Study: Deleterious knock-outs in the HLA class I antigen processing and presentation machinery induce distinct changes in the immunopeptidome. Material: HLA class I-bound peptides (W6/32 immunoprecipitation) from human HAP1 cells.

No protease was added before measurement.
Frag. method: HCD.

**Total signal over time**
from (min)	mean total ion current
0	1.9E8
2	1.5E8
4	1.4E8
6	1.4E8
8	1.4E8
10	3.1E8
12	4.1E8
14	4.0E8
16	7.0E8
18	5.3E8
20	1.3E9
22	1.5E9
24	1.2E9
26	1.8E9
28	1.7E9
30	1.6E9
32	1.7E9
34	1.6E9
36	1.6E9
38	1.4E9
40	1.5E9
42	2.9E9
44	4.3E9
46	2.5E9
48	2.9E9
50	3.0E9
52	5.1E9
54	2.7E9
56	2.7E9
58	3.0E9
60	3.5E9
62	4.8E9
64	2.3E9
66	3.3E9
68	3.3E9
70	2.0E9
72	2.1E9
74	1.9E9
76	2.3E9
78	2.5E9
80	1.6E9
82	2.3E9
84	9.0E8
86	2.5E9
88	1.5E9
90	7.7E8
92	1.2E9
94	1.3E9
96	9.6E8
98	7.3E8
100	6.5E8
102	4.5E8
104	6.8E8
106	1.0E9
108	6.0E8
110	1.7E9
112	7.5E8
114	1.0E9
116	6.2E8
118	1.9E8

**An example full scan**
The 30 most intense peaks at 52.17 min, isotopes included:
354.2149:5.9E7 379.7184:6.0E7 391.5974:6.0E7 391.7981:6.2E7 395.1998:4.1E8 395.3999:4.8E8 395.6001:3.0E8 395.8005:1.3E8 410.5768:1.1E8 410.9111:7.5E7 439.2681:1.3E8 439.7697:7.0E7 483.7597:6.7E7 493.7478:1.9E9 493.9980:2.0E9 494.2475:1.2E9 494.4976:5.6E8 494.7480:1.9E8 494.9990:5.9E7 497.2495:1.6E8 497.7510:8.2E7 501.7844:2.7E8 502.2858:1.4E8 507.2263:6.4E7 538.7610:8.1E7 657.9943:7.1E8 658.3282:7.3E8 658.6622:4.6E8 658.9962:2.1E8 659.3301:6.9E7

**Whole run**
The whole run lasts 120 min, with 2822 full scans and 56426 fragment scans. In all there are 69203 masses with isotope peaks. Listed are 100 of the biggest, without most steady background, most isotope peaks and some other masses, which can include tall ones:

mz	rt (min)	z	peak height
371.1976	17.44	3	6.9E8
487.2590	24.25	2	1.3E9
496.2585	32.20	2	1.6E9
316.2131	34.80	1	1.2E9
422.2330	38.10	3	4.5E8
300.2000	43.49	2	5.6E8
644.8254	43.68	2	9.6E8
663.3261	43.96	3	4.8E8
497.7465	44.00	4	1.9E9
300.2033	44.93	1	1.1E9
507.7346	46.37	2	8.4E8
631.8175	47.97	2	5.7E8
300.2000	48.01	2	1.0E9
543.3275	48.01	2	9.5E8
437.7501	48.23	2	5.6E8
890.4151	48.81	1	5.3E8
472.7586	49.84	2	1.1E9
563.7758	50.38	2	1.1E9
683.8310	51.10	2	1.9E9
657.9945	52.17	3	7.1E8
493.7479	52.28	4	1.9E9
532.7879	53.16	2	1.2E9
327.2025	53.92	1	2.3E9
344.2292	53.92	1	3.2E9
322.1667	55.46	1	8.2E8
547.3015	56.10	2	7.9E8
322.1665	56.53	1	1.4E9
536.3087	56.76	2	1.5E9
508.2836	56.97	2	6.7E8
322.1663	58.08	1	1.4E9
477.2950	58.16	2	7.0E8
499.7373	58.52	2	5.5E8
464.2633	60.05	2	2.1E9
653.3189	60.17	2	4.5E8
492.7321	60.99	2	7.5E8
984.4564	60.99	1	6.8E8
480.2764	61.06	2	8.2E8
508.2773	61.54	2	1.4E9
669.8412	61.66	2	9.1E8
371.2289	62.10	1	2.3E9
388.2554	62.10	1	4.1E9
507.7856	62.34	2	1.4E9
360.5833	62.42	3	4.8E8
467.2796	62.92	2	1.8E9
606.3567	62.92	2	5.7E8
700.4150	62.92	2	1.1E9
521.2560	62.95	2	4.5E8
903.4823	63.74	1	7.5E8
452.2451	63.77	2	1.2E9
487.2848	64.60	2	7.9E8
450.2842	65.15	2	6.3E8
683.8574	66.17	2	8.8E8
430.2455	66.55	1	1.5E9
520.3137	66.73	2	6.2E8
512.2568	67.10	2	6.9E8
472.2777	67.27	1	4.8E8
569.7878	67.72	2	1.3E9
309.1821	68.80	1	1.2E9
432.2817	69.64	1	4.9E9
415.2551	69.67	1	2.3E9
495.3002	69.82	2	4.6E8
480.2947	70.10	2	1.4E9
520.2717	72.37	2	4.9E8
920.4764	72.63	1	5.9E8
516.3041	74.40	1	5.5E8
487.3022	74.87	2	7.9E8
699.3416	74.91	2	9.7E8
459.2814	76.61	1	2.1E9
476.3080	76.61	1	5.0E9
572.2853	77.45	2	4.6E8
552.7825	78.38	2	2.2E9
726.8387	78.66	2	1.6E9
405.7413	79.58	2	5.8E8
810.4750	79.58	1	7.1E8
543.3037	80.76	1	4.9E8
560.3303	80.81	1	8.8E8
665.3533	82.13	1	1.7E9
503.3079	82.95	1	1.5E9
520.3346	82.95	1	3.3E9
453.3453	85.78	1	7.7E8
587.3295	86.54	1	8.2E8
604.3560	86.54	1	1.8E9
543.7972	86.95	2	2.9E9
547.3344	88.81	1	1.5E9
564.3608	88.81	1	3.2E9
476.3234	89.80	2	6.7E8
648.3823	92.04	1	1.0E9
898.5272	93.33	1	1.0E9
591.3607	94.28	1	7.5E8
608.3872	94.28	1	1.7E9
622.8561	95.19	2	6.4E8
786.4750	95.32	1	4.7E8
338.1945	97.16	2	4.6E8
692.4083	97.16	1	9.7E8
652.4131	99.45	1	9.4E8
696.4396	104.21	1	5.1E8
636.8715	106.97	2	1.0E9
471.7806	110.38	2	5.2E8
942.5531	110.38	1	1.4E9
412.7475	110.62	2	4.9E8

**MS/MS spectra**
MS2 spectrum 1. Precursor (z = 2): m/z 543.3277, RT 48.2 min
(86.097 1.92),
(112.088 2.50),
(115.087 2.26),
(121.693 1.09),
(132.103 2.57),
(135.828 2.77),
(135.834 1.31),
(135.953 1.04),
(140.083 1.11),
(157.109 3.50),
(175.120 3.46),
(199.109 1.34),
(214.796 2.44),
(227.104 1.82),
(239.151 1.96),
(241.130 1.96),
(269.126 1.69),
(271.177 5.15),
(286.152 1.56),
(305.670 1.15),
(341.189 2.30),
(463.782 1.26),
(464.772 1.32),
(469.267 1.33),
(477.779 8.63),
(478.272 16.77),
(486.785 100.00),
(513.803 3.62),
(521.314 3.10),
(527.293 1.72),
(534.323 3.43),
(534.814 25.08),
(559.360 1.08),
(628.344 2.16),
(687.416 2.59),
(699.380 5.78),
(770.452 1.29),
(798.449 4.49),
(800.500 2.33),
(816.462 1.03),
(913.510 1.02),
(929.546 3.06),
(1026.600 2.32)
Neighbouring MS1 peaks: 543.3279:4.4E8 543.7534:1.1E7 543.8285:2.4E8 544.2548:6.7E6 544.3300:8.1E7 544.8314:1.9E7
Annotated peaks:
  132.10 y1+
  559.36 y5+
  687.42 y6+
  800.50 y7+
  929.55 y8+
  286.15 b2+
  527.29 b4+
  628.34 b5+
  699.38 b6+
  798.45 b7+
  477.78 b8++
  271.18 y2-NH3+
  269.13 b2-NH3+
  305.67 b5-H2O++
  341.19 b6-H2O++
  469.27 b8-NH3++
  770.45 a7+
  534.32 precursor-H2O++
  534.81 precursor-NH3++
  86.10 imm(L/I)
  112.09 imm(R-NH3)
Suggested sequence: REIQTAVRL
Posterior probability: 99%
From: Histone H2B type 1-C/E/F/G/I (H2BC4, P62807) (or a close relative)

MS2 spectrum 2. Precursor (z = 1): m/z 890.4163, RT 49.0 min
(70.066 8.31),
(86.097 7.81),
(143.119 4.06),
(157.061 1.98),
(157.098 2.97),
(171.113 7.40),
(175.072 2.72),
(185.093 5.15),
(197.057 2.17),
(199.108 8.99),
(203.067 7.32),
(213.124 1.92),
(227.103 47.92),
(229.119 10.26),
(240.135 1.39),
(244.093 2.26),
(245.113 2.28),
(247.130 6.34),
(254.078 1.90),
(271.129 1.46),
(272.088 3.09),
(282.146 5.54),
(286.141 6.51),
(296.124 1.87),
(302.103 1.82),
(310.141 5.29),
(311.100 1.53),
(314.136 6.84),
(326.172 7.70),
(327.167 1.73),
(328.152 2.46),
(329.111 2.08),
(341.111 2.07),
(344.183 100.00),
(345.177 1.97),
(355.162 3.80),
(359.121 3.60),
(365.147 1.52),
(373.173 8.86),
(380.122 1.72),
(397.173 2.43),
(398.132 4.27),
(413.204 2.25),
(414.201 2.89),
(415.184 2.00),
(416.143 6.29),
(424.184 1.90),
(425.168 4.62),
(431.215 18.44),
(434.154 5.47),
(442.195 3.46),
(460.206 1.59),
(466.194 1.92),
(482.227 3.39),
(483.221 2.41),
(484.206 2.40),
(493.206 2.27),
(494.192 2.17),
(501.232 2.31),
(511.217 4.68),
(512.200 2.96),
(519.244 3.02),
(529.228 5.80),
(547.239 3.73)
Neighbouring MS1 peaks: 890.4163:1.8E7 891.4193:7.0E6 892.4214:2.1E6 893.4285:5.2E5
Annotated peaks:
  247.13 y2+
  344.18 y3+
  431.22 y4+
  171.11 b2+
  286.14 b3+
  373.17 b4+
  460.21 b5+
  547.24 b6+
  229.12 y2-H2O+
  326.17 y3-H2O+
  413.20 y4-H2O+
  355.16 b4-H2O+
  442.20 b5-H2O+
  529.23 b6-H2O+
  143.12 a2+
  345.18 a4+
  519.24 a6+
  157.06 int SS-H2O
  157.10 int SP-CO
  175.07 int SS
  185.09 int SP
  199.11 int PE-CO
  203.07 int DS
  227.10 int PE
  296.12 int SPE-H2O
  314.14 int SPE
  70.07 imm(P)
  86.10 imm(L/I)
Suggested sequence: GIDSSSPEV
Posterior probability: 99%
From: Poly(rC)-binding protein 1 (PCBP1, Q15365)

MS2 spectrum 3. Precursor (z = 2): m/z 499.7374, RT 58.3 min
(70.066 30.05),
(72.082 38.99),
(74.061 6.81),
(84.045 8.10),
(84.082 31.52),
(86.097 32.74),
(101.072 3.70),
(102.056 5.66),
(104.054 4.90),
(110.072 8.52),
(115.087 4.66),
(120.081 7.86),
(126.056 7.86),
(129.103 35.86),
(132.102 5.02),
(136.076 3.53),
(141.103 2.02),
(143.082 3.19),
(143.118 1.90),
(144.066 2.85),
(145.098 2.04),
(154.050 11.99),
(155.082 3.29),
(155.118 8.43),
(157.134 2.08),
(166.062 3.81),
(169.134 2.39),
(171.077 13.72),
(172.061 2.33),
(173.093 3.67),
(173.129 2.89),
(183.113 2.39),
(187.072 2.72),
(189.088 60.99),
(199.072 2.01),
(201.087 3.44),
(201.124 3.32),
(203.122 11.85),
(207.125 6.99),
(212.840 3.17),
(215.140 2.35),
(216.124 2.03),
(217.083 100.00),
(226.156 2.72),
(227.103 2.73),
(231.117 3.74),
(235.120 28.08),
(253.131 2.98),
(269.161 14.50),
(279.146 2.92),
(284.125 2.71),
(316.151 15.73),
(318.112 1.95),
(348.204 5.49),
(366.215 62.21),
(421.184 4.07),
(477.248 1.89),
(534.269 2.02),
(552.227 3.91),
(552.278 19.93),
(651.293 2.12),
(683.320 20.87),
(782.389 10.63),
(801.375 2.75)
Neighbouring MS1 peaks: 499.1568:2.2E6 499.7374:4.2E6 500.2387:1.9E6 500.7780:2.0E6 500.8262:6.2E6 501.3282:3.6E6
Annotated peaks:
  132.10 y1+
  269.16 y2+
  366.22 y3+
  552.28 y5+
  683.32 y6+
  782.39 y7+
  217.08 b2+
  316.15 b3+
  348.20 y3-H2O+
  477.25 y4-H2O+
  534.27 y5-H2O+
  199.07 b2-H2O+
  189.09 a2+
  187.07 int GE
  203.12 int VM-CO
  207.13 int PH-CO
  227.10 int EP
  231.12 int VM
  235.12 int PH
  284.13 int GEP
  318.11 int MGE
  421.18 int GEPH
  70.07 imm(P)
  72.08 imm(V)
  84.05 imm(E-H2O)
  86.10 imm(L/I)
  102.06 imm(E)
  104.05 imm(M)
  110.07 imm(H)
Suggested sequence: SEVMGEPHL
Posterior probability: 99%
From: Proteasome maturation protein (POMP, Q9Y244)

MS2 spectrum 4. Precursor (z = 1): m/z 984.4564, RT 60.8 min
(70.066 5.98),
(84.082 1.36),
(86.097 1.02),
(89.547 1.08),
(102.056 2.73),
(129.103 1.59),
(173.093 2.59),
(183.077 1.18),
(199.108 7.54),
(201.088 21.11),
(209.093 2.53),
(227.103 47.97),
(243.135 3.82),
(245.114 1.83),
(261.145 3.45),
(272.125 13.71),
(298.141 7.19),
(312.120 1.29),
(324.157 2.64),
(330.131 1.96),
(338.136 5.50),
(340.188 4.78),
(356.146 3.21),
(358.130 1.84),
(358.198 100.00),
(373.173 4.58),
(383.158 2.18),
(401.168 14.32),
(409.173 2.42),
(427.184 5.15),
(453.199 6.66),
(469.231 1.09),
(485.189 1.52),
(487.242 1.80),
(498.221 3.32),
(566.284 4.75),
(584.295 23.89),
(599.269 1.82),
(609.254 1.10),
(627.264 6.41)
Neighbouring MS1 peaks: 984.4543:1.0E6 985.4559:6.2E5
Annotated peaks:
  261.15 y2+
  358.20 y3+
  487.24 y4+
  584.30 y5+
  201.09 b2+
  272.13 b3+
  401.17 b4+
  498.22 b5+
  627.26 b6+
  243.14 y2-H2O+
  340.19 y3-H2O+
  469.23 y4-H2O+
  566.28 y5-H2O+
  383.16 b4-H2O+
  609.25 b6-H2O+
  173.09 a2+
  373.17 a4+
  599.27 a6+
  199.11 int EP-CO
  209.09 int EP-H2O
  227.10 int EP
  298.14 int AEP
  312.12 int EAE-H2O
  324.16 int PEP
  330.13 int EAE
  338.14 int EPE-H2O
  356.15 int EPE
  427.18 int EAEP
  453.20 int EPEP
  70.07 imm(P)
  86.10 imm(L/I)
  102.06 imm(E)
Suggested sequence: AEAEPEPEL
Posterior probability: 99%
From: Endoplasmic reticulum protein SC65 (P3H4, Q92791) (or a close relative)

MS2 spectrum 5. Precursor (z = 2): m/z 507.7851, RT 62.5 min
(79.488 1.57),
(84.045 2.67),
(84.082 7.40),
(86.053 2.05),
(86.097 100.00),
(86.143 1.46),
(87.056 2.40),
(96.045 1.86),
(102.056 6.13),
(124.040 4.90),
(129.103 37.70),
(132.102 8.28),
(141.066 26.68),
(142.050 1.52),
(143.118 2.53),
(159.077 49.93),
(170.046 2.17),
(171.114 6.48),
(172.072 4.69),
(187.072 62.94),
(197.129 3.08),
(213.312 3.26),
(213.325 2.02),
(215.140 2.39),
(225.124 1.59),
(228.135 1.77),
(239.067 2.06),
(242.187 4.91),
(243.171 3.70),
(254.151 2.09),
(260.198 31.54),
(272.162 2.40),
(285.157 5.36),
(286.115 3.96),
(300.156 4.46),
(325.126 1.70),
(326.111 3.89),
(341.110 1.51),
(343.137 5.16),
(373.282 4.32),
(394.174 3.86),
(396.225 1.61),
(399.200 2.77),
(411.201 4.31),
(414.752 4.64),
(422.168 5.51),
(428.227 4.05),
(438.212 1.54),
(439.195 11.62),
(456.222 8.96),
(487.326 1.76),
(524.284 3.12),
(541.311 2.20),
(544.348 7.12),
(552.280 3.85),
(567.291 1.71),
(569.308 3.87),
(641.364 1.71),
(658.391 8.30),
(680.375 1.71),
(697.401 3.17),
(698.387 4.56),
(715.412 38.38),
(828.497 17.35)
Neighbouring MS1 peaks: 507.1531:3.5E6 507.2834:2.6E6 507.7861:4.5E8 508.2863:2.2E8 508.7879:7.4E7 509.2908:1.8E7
Annotated peaks:
  132.10 y1+
  260.20 y2+
  373.28 y3+
  487.33 y4+
  544.35 y5+
  658.39 y6+
  715.41 y7+
  828.50 y8+
  414.75 y8++
  187.07 b2+
  300.16 b3+
  242.19 y2-H2O+
  243.17 y2-NH3+
  641.36 y6-NH3+
  698.39 y7-NH3+
  159.08 a2+
  272.16 a3+
  143.12 int LG-CO
  171.11 int LG
  172.07 int GN
  228.14 int NI
  285.16 int LGN
  286.12 int NGN
  343.14 int GNGN
  399.20 int NGNI
  84.05 imm(E-H2O)
  84.08 imm(K-NH3)
  86.10 imm(L/I)
  87.06 imm(N)
  102.06 imm(E)
Suggested sequence: GELGNGNIKL
Posterior probability: 99%
From: Proliferating cell nuclear antigen (PCNA, P12004)

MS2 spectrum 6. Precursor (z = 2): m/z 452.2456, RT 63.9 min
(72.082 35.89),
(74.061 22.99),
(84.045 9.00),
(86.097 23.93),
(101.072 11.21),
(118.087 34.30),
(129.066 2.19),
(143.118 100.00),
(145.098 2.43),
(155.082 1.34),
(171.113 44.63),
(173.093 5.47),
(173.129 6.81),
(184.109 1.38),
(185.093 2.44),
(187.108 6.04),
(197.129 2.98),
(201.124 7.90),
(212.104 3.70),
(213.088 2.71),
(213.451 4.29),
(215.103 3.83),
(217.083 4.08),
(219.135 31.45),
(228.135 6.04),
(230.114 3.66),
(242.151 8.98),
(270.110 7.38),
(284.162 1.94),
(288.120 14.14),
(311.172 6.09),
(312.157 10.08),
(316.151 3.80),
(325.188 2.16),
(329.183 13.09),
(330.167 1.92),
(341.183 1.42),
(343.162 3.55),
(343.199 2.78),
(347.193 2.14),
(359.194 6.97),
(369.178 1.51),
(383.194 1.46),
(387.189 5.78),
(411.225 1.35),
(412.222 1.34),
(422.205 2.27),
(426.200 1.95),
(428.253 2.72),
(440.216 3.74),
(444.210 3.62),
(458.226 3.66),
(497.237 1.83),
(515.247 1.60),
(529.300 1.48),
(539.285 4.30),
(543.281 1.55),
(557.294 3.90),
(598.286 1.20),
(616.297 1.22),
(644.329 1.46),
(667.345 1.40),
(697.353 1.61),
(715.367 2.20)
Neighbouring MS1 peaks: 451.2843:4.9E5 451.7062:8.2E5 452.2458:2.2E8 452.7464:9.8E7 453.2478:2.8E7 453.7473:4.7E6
Annotated peaks:
  118.09 y1+
  219.14 y2+
  347.19 y3+
  171.11 b2+
  242.15 b3+
  343.20 b4+
  458.23 b5+
  557.29 b6+
  201.12 y2-H2O+
  329.18 y3-H2O+
  330.17 y3-NH3+
  428.25 y4-H2O+
  543.28 y5-H2O+
  644.33 y6-H2O+
  715.37 y7-H2O+
  325.19 b4-H2O+
  440.22 b5-H2O+
  539.29 b6-H2O+
  667.35 b7-H2O+
  143.12 a2+
  529.30 a6+
  145.10 int AT-CO
  155.08 int AT-H2O
  173.09 int AT
  187.11 int DV-CO
  212.10 int QT-H2O
  215.10 int DV
  217.08 int TD
  228.14 int VQ
  230.11 int QT
  270.11 int ATD-H2O
  288.12 int ATD
  316.15 int TDV
  343.16 int DVQ
  387.19 int ATDV
  444.21 int TDVQ
  72.08 imm(V)
  74.06 imm(T)
  84.05 imm(Q-NH3)
  86.10 imm(L/I)
  101.07 imm(Q)
Suggested sequence: GLATDVQTV
Posterior probability: 99%
From: Proteasome subunit beta type-3 (PSMB3, P49720)

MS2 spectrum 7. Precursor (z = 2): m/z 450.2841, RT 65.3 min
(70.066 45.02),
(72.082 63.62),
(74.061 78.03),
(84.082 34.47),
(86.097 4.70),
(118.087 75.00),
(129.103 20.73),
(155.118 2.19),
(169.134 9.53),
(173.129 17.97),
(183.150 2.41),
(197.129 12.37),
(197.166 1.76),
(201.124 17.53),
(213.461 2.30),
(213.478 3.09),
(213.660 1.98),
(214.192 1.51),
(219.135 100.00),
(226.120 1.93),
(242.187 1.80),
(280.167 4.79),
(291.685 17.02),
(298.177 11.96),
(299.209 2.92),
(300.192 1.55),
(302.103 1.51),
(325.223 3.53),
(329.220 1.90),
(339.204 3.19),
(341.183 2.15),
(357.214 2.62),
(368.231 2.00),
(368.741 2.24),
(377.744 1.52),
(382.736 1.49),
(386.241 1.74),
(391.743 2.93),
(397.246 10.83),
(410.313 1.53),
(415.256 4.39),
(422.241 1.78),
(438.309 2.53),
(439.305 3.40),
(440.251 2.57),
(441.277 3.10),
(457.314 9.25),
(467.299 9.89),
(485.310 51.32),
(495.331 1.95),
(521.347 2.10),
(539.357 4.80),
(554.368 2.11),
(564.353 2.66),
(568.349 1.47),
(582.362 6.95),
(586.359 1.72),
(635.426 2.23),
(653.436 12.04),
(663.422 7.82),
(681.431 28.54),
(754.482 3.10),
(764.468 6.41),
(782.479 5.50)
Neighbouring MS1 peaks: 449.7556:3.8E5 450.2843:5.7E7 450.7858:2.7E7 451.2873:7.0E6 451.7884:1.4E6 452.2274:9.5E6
Annotated peaks:
  118.09 y1+
  219.14 y2+
  415.26 y4+
  242.19 b2+
  299.21 b3+
  386.24 b4+
  485.31 b5+
  582.36 b6+
  291.69 b6++
  681.43 b7+
  782.48 b8+
  391.74 b8++
  201.12 y2-H2O+
  300.19 y3-H2O+
  397.25 y4-H2O+
  368.23 b4-H2O+
  467.30 b5-H2O+
  564.35 b6-H2O+
  663.42 b7-H2O+
  764.47 b8-H2O+
  382.74 b8-H2O++
  214.19 a2+
  457.31 a5+
  554.37 a6+
  653.44 a7+
  754.48 a8+
  441.28 precursor-H2O++
  169.13 int VP-CO
  197.13 int VP
  280.17 int PVT-H2O
  298.18 int PVT
  341.18 int GSVP
  357.21 int LGSV
  70.07 imm(P)
  72.08 imm(V)
  74.06 imm(T)
  84.08 imm(K-NH3)
  86.10 imm(L/I)
Suggested sequence: KLGSVPVTV
Posterior probability: 99%
From: TRPM8 channel-associated factor 1 (TCAF1, Q9Y4C2)

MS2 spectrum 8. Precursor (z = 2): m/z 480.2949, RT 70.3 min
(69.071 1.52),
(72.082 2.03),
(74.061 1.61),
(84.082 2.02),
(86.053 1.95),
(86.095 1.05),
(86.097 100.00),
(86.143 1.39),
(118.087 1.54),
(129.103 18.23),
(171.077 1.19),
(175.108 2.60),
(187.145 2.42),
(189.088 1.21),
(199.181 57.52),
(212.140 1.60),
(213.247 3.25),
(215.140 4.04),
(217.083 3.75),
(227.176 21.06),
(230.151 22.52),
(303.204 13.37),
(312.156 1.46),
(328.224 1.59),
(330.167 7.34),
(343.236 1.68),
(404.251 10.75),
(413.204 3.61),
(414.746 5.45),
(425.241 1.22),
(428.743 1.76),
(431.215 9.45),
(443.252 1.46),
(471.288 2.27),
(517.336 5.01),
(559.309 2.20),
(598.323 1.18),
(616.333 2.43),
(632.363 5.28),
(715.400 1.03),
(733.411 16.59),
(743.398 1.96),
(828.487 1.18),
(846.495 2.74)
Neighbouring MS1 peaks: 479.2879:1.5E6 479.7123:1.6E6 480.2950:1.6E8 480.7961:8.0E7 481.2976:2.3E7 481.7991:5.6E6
Annotated peaks:
  118.09 y1+
  175.11 y2+
  303.20 y3+
  404.25 y4+
  517.34 y5+
  632.36 y6+
  733.41 y7+
  846.50 y8+
  227.18 b2+
  328.22 b3+
  443.25 b4+
  715.40 y7-H2O+
  828.49 y8-H2O+
  414.75 y8-H2O++
  425.24 b4-H2O+
  199.18 a2+
  471.29 precursor-H2O++
  187.15 int LT-CO
  189.09 int TD-CO
  212.14 int TK-H2O
  215.14 int LT
  217.08 int TD
  230.15 int TK
  312.16 int LTD-H2O
  330.17 int LTD
  343.24 int ITK
  431.22 int TDIT
  72.08 imm(V)
  74.06 imm(T)
  84.08 imm(K-NH3)
  86.10 imm(L/I)
Suggested sequence: ILTDITKGV
Posterior probability: 99%
From: Elongation factor 2 (EEF2, P13639)

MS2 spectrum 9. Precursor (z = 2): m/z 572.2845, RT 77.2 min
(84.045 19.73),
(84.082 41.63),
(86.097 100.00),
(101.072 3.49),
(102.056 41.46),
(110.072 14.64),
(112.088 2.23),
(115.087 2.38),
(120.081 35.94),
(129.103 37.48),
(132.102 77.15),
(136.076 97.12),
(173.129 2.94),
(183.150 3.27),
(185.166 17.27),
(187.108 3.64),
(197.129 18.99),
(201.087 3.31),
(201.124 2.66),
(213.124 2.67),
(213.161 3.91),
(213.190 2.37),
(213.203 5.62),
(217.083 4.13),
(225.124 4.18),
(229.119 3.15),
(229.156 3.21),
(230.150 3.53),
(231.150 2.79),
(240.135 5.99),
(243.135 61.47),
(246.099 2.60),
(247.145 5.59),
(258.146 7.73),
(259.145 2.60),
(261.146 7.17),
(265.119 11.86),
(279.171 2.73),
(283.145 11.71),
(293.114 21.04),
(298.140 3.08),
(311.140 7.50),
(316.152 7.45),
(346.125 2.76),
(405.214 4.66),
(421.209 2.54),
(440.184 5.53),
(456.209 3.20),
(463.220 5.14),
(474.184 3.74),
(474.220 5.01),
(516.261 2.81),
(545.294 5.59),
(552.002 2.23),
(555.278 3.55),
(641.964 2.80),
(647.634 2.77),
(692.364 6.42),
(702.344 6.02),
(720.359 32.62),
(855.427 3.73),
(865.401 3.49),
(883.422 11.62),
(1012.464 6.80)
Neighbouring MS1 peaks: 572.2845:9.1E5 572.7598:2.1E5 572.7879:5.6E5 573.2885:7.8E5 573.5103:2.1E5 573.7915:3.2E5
Annotated peaks:
  132.10 y1+
  261.15 y2+
  258.15 b2+
  474.22 b4+
  720.36 b6+
  883.42 b7+
  1012.46 b8+
  243.14 y2-H2O+
  240.14 b2-H2O+
  456.21 b4-H2O+
  555.28 b5-H2O+
  702.34 b6-H2O+
  230.15 a2+
  692.36 a6+
  855.43 a7+
  201.12 int EV-CO
  217.08 int ES
  229.12 int EV
  247.15 int VF
  265.12 int YE-CO
  283.15 int FY-CO
  293.11 int YE
  298.14 int SEV-H2O
  311.14 int FY
  316.15 int SEV
  346.13 int ESE
  440.18 int FYE
  463.22 int SEVF
  84.05 imm(E-H2O)
  84.08 imm(K-NH3)
  86.10 imm(L/I)
  102.06 imm(E)
  120.08 imm(F)
  136.08 imm(Y)
Suggested sequence: KESEVFYEL
Posterior probability: 99%
From: Hypoxia-inducible factor 1-alpha (HIF1A, Q16665)

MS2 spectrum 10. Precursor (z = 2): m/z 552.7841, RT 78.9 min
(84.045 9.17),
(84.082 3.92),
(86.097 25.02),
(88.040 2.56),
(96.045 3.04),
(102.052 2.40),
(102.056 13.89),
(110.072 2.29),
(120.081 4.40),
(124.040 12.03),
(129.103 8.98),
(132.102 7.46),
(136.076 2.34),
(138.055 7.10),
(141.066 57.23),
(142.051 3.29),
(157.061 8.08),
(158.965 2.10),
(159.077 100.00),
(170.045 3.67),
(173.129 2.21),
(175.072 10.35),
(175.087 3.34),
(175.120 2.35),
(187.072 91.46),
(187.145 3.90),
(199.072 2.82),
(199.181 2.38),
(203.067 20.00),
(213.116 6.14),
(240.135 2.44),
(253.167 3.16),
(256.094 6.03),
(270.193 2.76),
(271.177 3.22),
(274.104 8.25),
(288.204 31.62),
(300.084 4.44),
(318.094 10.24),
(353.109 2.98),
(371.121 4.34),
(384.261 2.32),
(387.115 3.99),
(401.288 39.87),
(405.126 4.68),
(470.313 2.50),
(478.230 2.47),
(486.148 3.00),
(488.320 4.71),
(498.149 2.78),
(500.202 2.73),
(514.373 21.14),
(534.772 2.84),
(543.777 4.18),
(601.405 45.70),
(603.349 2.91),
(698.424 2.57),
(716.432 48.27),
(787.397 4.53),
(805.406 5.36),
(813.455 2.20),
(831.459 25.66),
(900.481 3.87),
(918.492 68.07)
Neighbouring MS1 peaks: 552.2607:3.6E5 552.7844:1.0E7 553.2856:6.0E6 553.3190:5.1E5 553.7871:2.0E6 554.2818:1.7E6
Annotated peaks:
  132.10 y1+
  288.20 y2+
  401.29 y3+
  514.37 y4+
  601.41 y5+
  716.43 y6+
  831.46 y7+
  918.49 y8+
  187.07 b2+
  274.10 b3+
  270.19 y2-H2O+
  271.18 y2-NH3+
  384.26 y3-NH3+
  698.42 y6-H2O+
  813.46 y7-H2O+
  900.48 y8-H2O+
  256.09 b3-H2O+
  371.12 b4-H2O+
  486.15 b5-H2O+
  478.23 b9-H2O++
  159.08 a2+
  543.78 precursor-H2O++
  175.07 int SD-CO
  203.07 int SD
  300.08 int SDD-H2O
  318.09 int SDD
  405.13 int SDDS
  470.31 int SILR
  84.05 imm(E-H2O)
  86.10 imm(L/I)
  88.04 imm(D)
  102.06 imm(E)
Suggested sequence: GESDDSILRL
Posterior probability: 99%
From: Small ribosomal subunit protein eS21 (RPS21, P63220)

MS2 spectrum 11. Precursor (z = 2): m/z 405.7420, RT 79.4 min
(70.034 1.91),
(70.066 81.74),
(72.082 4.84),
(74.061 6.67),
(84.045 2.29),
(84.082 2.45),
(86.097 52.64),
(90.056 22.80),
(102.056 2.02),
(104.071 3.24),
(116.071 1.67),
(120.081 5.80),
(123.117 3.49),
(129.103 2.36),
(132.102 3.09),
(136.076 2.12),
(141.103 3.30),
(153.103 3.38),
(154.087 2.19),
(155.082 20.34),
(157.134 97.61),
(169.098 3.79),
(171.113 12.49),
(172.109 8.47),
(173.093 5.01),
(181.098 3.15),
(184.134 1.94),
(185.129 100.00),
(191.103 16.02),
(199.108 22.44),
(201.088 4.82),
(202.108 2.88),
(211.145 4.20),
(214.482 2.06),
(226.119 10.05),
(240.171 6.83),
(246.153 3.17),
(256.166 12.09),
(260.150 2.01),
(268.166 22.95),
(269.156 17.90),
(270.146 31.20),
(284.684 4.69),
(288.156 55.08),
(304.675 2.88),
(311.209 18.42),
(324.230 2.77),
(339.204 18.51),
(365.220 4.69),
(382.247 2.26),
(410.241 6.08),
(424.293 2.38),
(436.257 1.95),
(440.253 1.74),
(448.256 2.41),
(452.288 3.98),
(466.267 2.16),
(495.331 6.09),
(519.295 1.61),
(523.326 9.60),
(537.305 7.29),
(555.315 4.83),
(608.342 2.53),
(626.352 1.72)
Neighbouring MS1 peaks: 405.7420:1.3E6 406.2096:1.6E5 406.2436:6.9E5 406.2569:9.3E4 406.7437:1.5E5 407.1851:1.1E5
Annotated peaks:
  90.06 y1+
  191.10 y2+
  288.16 y3+
  555.32 y6+
  626.35 y7+
  185.13 b2+
  256.17 b3+
  410.24 b5+
  523.33 b6+
  173.09 y2-H2O+
  270.15 y3-H2O+
  440.25 y5-H2O+
  537.31 y6-H2O+
  608.34 y7-H2O+
  157.13 a2+
  382.25 a5+
  495.33 a6+
  141.10 int AP-CO
  155.08 int PG
  169.10 int AP
  171.11 int GL
  181.10 int PT-H2O
  199.11 int PT
  211.15 int LP
  226.12 int APG
  268.17 int PGL
  339.20 int LAPG
  365.22 int PGLP
  466.27 int PGLPT
  70.07 imm(P)
  74.06 imm(T)
  86.10 imm(L/I)
Suggested sequence: ALAPGLPTA
Posterior probability: 99%
From: Neudesin (NENF, Q9UMX5)

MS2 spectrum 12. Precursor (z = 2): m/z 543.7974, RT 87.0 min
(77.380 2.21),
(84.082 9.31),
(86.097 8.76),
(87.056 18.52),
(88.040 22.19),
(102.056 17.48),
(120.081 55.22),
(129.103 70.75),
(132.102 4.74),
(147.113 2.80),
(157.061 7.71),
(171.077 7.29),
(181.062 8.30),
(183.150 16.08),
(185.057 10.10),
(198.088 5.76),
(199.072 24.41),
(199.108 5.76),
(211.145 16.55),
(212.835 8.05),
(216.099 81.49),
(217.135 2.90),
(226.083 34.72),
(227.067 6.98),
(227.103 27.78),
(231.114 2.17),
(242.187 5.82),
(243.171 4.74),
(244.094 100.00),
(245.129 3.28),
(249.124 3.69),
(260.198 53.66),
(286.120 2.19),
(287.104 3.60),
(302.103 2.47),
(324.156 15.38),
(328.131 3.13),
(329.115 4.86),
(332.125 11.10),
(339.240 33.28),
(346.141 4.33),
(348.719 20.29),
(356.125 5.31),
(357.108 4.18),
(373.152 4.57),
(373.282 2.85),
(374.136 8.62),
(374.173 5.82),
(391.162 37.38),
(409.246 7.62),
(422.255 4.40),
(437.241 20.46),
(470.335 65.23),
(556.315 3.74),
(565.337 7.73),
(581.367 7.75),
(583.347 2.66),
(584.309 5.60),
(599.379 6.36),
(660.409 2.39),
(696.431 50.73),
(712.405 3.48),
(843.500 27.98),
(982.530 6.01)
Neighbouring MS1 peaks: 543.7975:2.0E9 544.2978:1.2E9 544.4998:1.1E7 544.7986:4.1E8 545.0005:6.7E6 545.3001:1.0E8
Annotated peaks:
  132.10 y1+
  260.20 y2+
  373.28 y3+
  470.34 y4+
  599.38 y5+
  696.43 y6+
  348.72 y6++
  843.50 y7+
  422.26 y7++
  244.09 b2+
  391.16 b3+
  242.19 y2-H2O+
  243.17 y2-NH3+
  581.37 y5-H2O+
  226.08 b2-H2O+
  227.07 b2-NH3+
  373.15 b3-H2O+
  374.14 b3-NH3+
  87.06 a1+
  216.10 a2+
  183.15 int PI-CO
  199.11 int PE-CO
  211.15 int PI
  217.14 int FP-CO
  227.10 int PE
  245.13 int FP
  324.16 int PEP
  339.24 int PIK
  374.17 int EFP
  437.24 int PEPI
  565.34 int PEPIK
  84.08 imm(K-NH3)
  86.10 imm(L/I)
  102.06 imm(E)
  120.08 imm(F)
Suggested sequence: NEFPEPIKL
Posterior probability: 99%
From: Ras-related protein Rab-7a (RAB7A, P51149)

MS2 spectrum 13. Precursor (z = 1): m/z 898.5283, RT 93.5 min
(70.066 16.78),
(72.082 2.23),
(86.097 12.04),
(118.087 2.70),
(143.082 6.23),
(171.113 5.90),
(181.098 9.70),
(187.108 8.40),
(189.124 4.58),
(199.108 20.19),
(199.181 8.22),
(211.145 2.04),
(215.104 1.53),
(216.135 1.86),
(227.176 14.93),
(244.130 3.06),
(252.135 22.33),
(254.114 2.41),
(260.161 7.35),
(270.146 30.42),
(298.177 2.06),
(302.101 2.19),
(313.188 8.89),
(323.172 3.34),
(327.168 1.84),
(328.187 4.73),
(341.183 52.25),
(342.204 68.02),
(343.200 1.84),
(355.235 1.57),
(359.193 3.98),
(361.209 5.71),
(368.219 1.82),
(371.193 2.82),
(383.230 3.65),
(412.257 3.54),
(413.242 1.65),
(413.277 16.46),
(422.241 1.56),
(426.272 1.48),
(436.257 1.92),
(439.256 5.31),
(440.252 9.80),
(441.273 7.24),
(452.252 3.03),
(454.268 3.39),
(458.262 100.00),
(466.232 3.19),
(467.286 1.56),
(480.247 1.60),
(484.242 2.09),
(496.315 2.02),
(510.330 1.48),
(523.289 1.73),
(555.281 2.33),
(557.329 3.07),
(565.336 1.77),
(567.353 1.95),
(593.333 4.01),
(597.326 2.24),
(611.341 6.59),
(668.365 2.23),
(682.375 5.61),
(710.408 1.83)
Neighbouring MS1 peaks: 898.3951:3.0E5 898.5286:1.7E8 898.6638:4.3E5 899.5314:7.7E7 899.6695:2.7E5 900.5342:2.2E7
Annotated peaks:
  118.09 y1+
  189.12 y2+
  260.16 y3+
  361.21 y4+
  458.26 y5+
  557.33 y6+
  227.18 b2+
  342.20 b3+
  441.27 b4+
  710.41 b7+
  171.11 y2-H2O+
  343.20 y4-H2O+
  440.25 y5-H2O+
  199.18 a2+
  413.28 a4+
  143.08 int AA
  181.10 int PT-H2O
  187.11 int DV-CO
  199.11 int PT
  215.10 int DV
  244.13 int TAA
  252.14 int PTA-H2O
  270.15 int PTA
  298.18 int VPT
  328.19 int LDV
  341.18 int PTAA
  70.07 imm(P)
  72.08 imm(V)
  86.10 imm(L/I)
Suggested sequence: LLDVPTAAV
Posterior probability: 99%
From: Gamma-interferon-inducible lysosomal thiol reductase (IFI30, P13284)

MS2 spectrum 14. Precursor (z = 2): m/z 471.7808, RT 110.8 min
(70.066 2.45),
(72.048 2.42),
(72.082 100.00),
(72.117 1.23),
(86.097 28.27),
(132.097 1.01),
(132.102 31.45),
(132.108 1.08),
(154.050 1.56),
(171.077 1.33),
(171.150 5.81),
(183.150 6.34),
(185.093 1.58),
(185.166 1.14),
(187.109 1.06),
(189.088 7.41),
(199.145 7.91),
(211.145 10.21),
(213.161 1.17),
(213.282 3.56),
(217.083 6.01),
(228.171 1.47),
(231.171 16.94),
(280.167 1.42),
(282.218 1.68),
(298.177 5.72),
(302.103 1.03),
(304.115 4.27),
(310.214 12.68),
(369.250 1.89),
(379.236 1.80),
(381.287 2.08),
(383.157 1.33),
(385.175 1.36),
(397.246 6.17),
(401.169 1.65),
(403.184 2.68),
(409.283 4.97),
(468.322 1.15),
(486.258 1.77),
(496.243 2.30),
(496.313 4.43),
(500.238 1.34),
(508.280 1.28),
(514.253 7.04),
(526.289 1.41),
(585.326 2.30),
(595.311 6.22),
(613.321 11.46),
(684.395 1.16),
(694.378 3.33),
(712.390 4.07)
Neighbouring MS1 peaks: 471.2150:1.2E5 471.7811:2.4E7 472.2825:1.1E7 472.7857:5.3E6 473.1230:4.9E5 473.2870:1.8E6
Annotated peaks:
  132.10 y1+
  231.17 y2+
  217.08 b2+
  304.12 b3+
  401.17 b4+
  514.25 b5+
  613.32 b6+
  712.39 b7+
  213.16 y2-H2O+
  383.16 b4-H2O+
  496.24 b5-H2O+
  595.31 b6-H2O+
  694.38 b7-H2O+
  189.09 a2+
  486.26 a5+
  585.33 a6+
  684.40 a7+
  171.15 int VV-CO
  183.15 int PI-CO
  185.09 int SP
  199.15 int VV
  211.15 int PI
  280.17 int SPI-H2O
  298.18 int SPI
  310.21 int PIV
  397.25 int SPIV
  409.28 int PIVV
  70.07 imm(P)
  72.08 imm(V)
  86.10 imm(L/I)
Suggested sequence: SESPIVVVL
Posterior probability: 99%
From: Signal peptidase complex catalytic subunit SEC11A (SEC11A, P67812) (or a close relative)

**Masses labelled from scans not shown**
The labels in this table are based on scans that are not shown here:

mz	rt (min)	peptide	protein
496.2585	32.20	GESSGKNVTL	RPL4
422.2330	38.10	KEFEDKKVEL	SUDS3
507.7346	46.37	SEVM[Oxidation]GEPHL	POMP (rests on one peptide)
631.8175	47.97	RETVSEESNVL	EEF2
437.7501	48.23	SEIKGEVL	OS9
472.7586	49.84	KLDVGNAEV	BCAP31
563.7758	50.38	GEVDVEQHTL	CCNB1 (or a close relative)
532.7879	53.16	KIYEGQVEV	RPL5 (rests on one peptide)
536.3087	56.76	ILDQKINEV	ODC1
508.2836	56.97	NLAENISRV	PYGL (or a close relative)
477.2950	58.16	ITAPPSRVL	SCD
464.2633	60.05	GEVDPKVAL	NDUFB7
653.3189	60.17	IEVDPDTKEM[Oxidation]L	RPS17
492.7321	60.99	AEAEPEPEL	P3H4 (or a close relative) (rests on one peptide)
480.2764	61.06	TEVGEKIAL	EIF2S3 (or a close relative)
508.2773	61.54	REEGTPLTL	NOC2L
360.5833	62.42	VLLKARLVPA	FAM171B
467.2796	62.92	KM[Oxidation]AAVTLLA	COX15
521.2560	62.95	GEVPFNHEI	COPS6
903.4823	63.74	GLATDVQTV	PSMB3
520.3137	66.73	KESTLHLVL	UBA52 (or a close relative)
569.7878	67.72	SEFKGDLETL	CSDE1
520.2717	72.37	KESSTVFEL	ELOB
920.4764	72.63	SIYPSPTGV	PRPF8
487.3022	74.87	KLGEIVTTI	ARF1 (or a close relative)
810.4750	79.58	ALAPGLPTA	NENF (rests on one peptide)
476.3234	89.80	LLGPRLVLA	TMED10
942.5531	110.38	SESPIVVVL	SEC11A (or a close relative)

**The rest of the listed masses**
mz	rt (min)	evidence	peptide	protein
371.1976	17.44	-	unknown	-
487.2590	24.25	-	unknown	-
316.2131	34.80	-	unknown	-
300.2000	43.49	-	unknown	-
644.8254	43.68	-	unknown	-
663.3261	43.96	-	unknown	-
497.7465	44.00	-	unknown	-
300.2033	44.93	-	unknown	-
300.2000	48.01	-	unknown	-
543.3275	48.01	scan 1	REIQTAVRL	H2BC4 (or a close relative)
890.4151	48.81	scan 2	GIDSSSPEV	PCBP1
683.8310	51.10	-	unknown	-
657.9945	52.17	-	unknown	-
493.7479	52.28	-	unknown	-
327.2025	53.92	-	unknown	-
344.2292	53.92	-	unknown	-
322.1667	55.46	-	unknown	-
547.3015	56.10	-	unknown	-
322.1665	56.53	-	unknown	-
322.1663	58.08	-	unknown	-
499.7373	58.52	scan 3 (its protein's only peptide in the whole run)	SEVMGEPHL	POMP (rests on one peptide)
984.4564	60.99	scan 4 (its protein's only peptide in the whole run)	AEAEPEPEL	P3H4 (or a close relative) (rests on one peptide)
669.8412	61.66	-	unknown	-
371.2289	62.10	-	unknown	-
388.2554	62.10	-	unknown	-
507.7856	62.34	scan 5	GELGNGNIKL	PCNA
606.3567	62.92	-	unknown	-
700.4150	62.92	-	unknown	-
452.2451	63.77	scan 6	GLATDVQTV	PSMB3
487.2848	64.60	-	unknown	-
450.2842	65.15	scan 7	KLGSVPVTV	TCAF1
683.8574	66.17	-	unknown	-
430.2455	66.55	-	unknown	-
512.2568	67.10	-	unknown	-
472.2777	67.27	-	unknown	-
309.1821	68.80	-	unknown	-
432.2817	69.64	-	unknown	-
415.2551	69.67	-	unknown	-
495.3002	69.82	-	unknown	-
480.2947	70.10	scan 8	ILTDITKGV	EEF2
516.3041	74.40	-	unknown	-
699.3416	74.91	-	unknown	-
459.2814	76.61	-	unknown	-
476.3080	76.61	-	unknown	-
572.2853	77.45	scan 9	KESEVFYEL	HIF1A
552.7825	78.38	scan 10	GESDDSILRL	RPS21
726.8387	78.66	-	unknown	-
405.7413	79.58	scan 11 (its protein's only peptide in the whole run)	ALAPGLPTA	NENF (rests on one peptide)
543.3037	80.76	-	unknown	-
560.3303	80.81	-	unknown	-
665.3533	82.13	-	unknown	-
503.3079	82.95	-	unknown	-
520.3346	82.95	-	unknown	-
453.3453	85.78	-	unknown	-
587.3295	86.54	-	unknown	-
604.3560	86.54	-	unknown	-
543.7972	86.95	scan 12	NEFPEPIKL	RAB7A
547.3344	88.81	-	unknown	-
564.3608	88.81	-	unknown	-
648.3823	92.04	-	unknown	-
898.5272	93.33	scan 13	LLDVPTAAV	IFI30
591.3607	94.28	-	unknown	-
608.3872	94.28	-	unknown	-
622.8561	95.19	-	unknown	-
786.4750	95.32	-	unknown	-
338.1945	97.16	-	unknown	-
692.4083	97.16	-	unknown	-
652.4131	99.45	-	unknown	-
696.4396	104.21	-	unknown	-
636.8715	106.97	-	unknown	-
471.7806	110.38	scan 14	SESPIVVVL	SEC11A (or a close relative)
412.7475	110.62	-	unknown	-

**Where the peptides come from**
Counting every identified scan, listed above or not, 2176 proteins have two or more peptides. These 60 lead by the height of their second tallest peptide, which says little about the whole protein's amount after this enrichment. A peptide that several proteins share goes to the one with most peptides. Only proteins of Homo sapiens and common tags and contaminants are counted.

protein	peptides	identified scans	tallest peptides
Elongation factor 2 (EEF2, P13639)	13	22	1.4E9 5.7E8 2.5E8
U5 small nuclear ribonucleoprotein 200 kDa helicase (SNRNP200, O75643)	14	24	3.6E8 2.5E8 2.0E8
Targeting protein for Xklp2 (TPX2, Q9ULW0)	7	9	3.6E8 2.2E8 5.4E7
Cold shock domain-containing protein E1 (CSDE1, O75534)	6	17	1.3E9 2.0E8 1.6E8
Heat shock protein HSP 90-beta (HSP90AB1, P08238) (or a close relative)	6	11	3.1E8 1.9E8 5.9E7
ADP-ribosylation factor 1 (ARF1, P84077) (or a close relative)	5	10	7.9E8 1.9E8 7.8E6
Kinesin-like protein KIF1A (KIF1A, Q12756)	15	30	4.4E8 1.8E8 1.5E8
Large ribosomal subunit protein P2 (RPLP2, P05387)	2	5	2.2E8 1.8E8
Small ribosomal subunit protein eS17 (RPS17, P08708)	2	15	4.5E8 1.7E8
H/ACA ribonucleoprotein complex subunit DKC1 (DKC1, O60832)	3	8	4.2E8 1.7E8 3.4E7
Histone H3.3 (H3-3A, P84243) (or a close relative)	6	13	3.5E8 1.6E8 1.5E7
COP9 signalosome complex subunit 6 (COPS6, Q7L5N1)	2	4	4.5E8 1.6E8
Heat shock protein HSP 90-alpha (HSP90AA1, P07900)	10	18	1.7E8 1.3E8 1.2E8
Putative PIP5K1A and PSMD4-like protein (PIPSL, A2A3N6) (or a close relative)	7	23	1.7E8 1.2E8 5.6E7
G2/mitotic-specific cyclin-B1 (CCNB1, P14635)	9	20	1.1E9 1.2E8 2.4E7
Double-strand-break repair protein rad21 homolog (RAD21, O60216)	11	19	1.8E8 1.2E8 5.1E7
Eukaryotic translation initiation factor 3 subunit E (EIF3E, P60228)	6	10	1.4E8 1.2E8 5.1E6
Transcription factor 12 (TCF12, Q99081)	4	9	1.6E8 1.2E8 2.9E6
Proliferating cell nuclear antigen (PCNA, P12004)	9	23	1.4E9 1.1E8 5.5E7
DNA topoisomerase 2-alpha (TOP2A, P11388)	6	9	1.1E8 1.0E8 1.7E7
DNA replication licensing factor MCM7 (MCM7, P33993)	13	38	4.2E8 9.7E7 3.0E7
Pre-mRNA-processing-splicing factor 8 (PRPF8, Q6P2Q9)	17	24	5.9E8 9.5E7 7.9E7
Proline-, glutamic acid- and leucine-rich protein 1 (PELP1, Q8IZL8)	5	10	1.5E8 9.5E7 2.8E7
Gamma-interferon-inducible lysosomal thiol reductase (IFI30, P13284)	5	13	1.0E9 8.5E7 3.2E7
Ribosomal L1 domain-containing protein 1 (RSL1D1, O76021)	2	6	1.4E8 8.5E7
Fanconi anemia group I protein (FANCI, Q9NVI1)	6	8	1.3E8 8.4E7 3.4E6
Large ribosomal subunit protein eL8 (RPL7A, P62424)	3	7	1.9E8 8.4E7 0
Ran GTPase-activating protein 1 (RANGAP1, P46060)	6	10	1.5E8 8.1E7 2.8E7
Histone deacetylase 1 (HDAC1, Q13547) (or a close relative)	3	9	1.1E8 8.1E7 1.6E6
Cell division cycle protein 27 homolog (CDC27, P30260)	4	5	8.3E7 8.1E7 2.7E7
Vimentin (VIM, P08670)	11	22	9.2E7 7.9E7 3.1E7
Protein SON (SON, P18583)	10	15	2.7E8 7.9E7 1.1E7
Unconventional myosin-X (MYO10, Q9HD67)	18	33	1.0E8 7.5E7 6.6E7
Poly(rC)-binding protein 1 (PCBP1, Q15365)	5	7	5.3E8 7.5E7 6.9E6
Actin-related protein 2 (ACTR2, P61160)	5	7	8.4E7 7.2E7 3.2E6
Vigilin (HDLBP, Q00341)	14	21	1.8E8 7.1E7 6.5E7
Outer kinetochore KNL1 complex subunit ZWINT (ZWINT, O95229)	6	8	1.3E8 7.0E7 1.1E7
Lysine-specific histone demethylase 1A (KDM1A, O60341)	4	6	7.0E7 6.7E7 6.3E6
Kinesin-like protein KIF11 (KIF11, P52732)	14	20	1.2E8 6.6E7 3.8E7
Structural maintenance of chromosomes flexible hinge domain-containing protein 1 (SMCHD1, A6NHR9)	3	9	7.0E7 6.6E7 8.5E6
Centromere protein F (CENPF, P49454)	36	47	7.1E7 6.5E7 6.4E7
ATP-citrate synthase (ACLY, P53396)	11	16	8.1E7 6.5E7 3.8E7
Something about silencing protein 10 (UTP3, Q9NQZ2)	3	6	1.6E8 6.5E7 1.8E6
Squalene monooxygenase (SQLE, Q14534)	5	9	1.4E8 5.8E7 1.9E7
Condensin complex subunit 1 (NCAPD2, Q15021)	9	10	7.6E7 5.7E7 7.8E6
Eukaryotic translation initiation factor 3 subunit F (EIF3F, O00303)	3	6	1.5E8 5.7E7 0
Epiplakin (EPPK1, P58107)	8	10	6.5E7 5.4E7 1.9E7
Nucleolin (NCL, P19338)	6	10	3.8E8 5.4E7 2.3E7
Hydroxymethylglutaryl-CoA synthase, cytoplasmic (HMGCS1, Q01581)	7	10	1.0E8 5.3E7 2.3E7
La-related protein 1 (LARP1, Q6PKG0)	4	8	8.6E7 5.2E7 2.7E6
Exportin-1 (XPO1, O14980)	8	17	1.5E8 5.1E7 4.2E7
T-complex protein 1 subunit eta (CCT7, Q99832)	7	10	8.7E7 5.1E7 2.9E7
WD repeat-containing protein WRAP73 (WRAP73, Q9P2S5)	2	4	1.3E8 5.1E7
Large ribosomal subunit protein uL1 (RPL10A, P62906)	4	7	5.9E7 5.0E7 1.5E7
Nuclear pore complex protein Nup160 (NUP160, Q12769)	8	8	1.2E8 4.9E7 2.0E7
Eukaryotic translation initiation factor 3 subunit C-like protein (EIF3CL, B5ME19) (or a close relative)	8	11	4.0E8 4.8E7 1.3E7
Coatomer subunit alpha (COPA, P53621)	6	8	5.1E7 4.7E7 1.8E7
Hyaluronan mediated motility receptor (HMMR, O75330)	10	12	1.2E8 4.5E7 1.3E7
Microtubule cross-linking factor 2 (MTCL2, O94964)	9	9	5.2E7 4.5E7 2.3E7
HLA class I histocompatibility antigen, A alpha chain (HLA-A, P04439)	7	16	8.9E7 4.4E7 1.6E7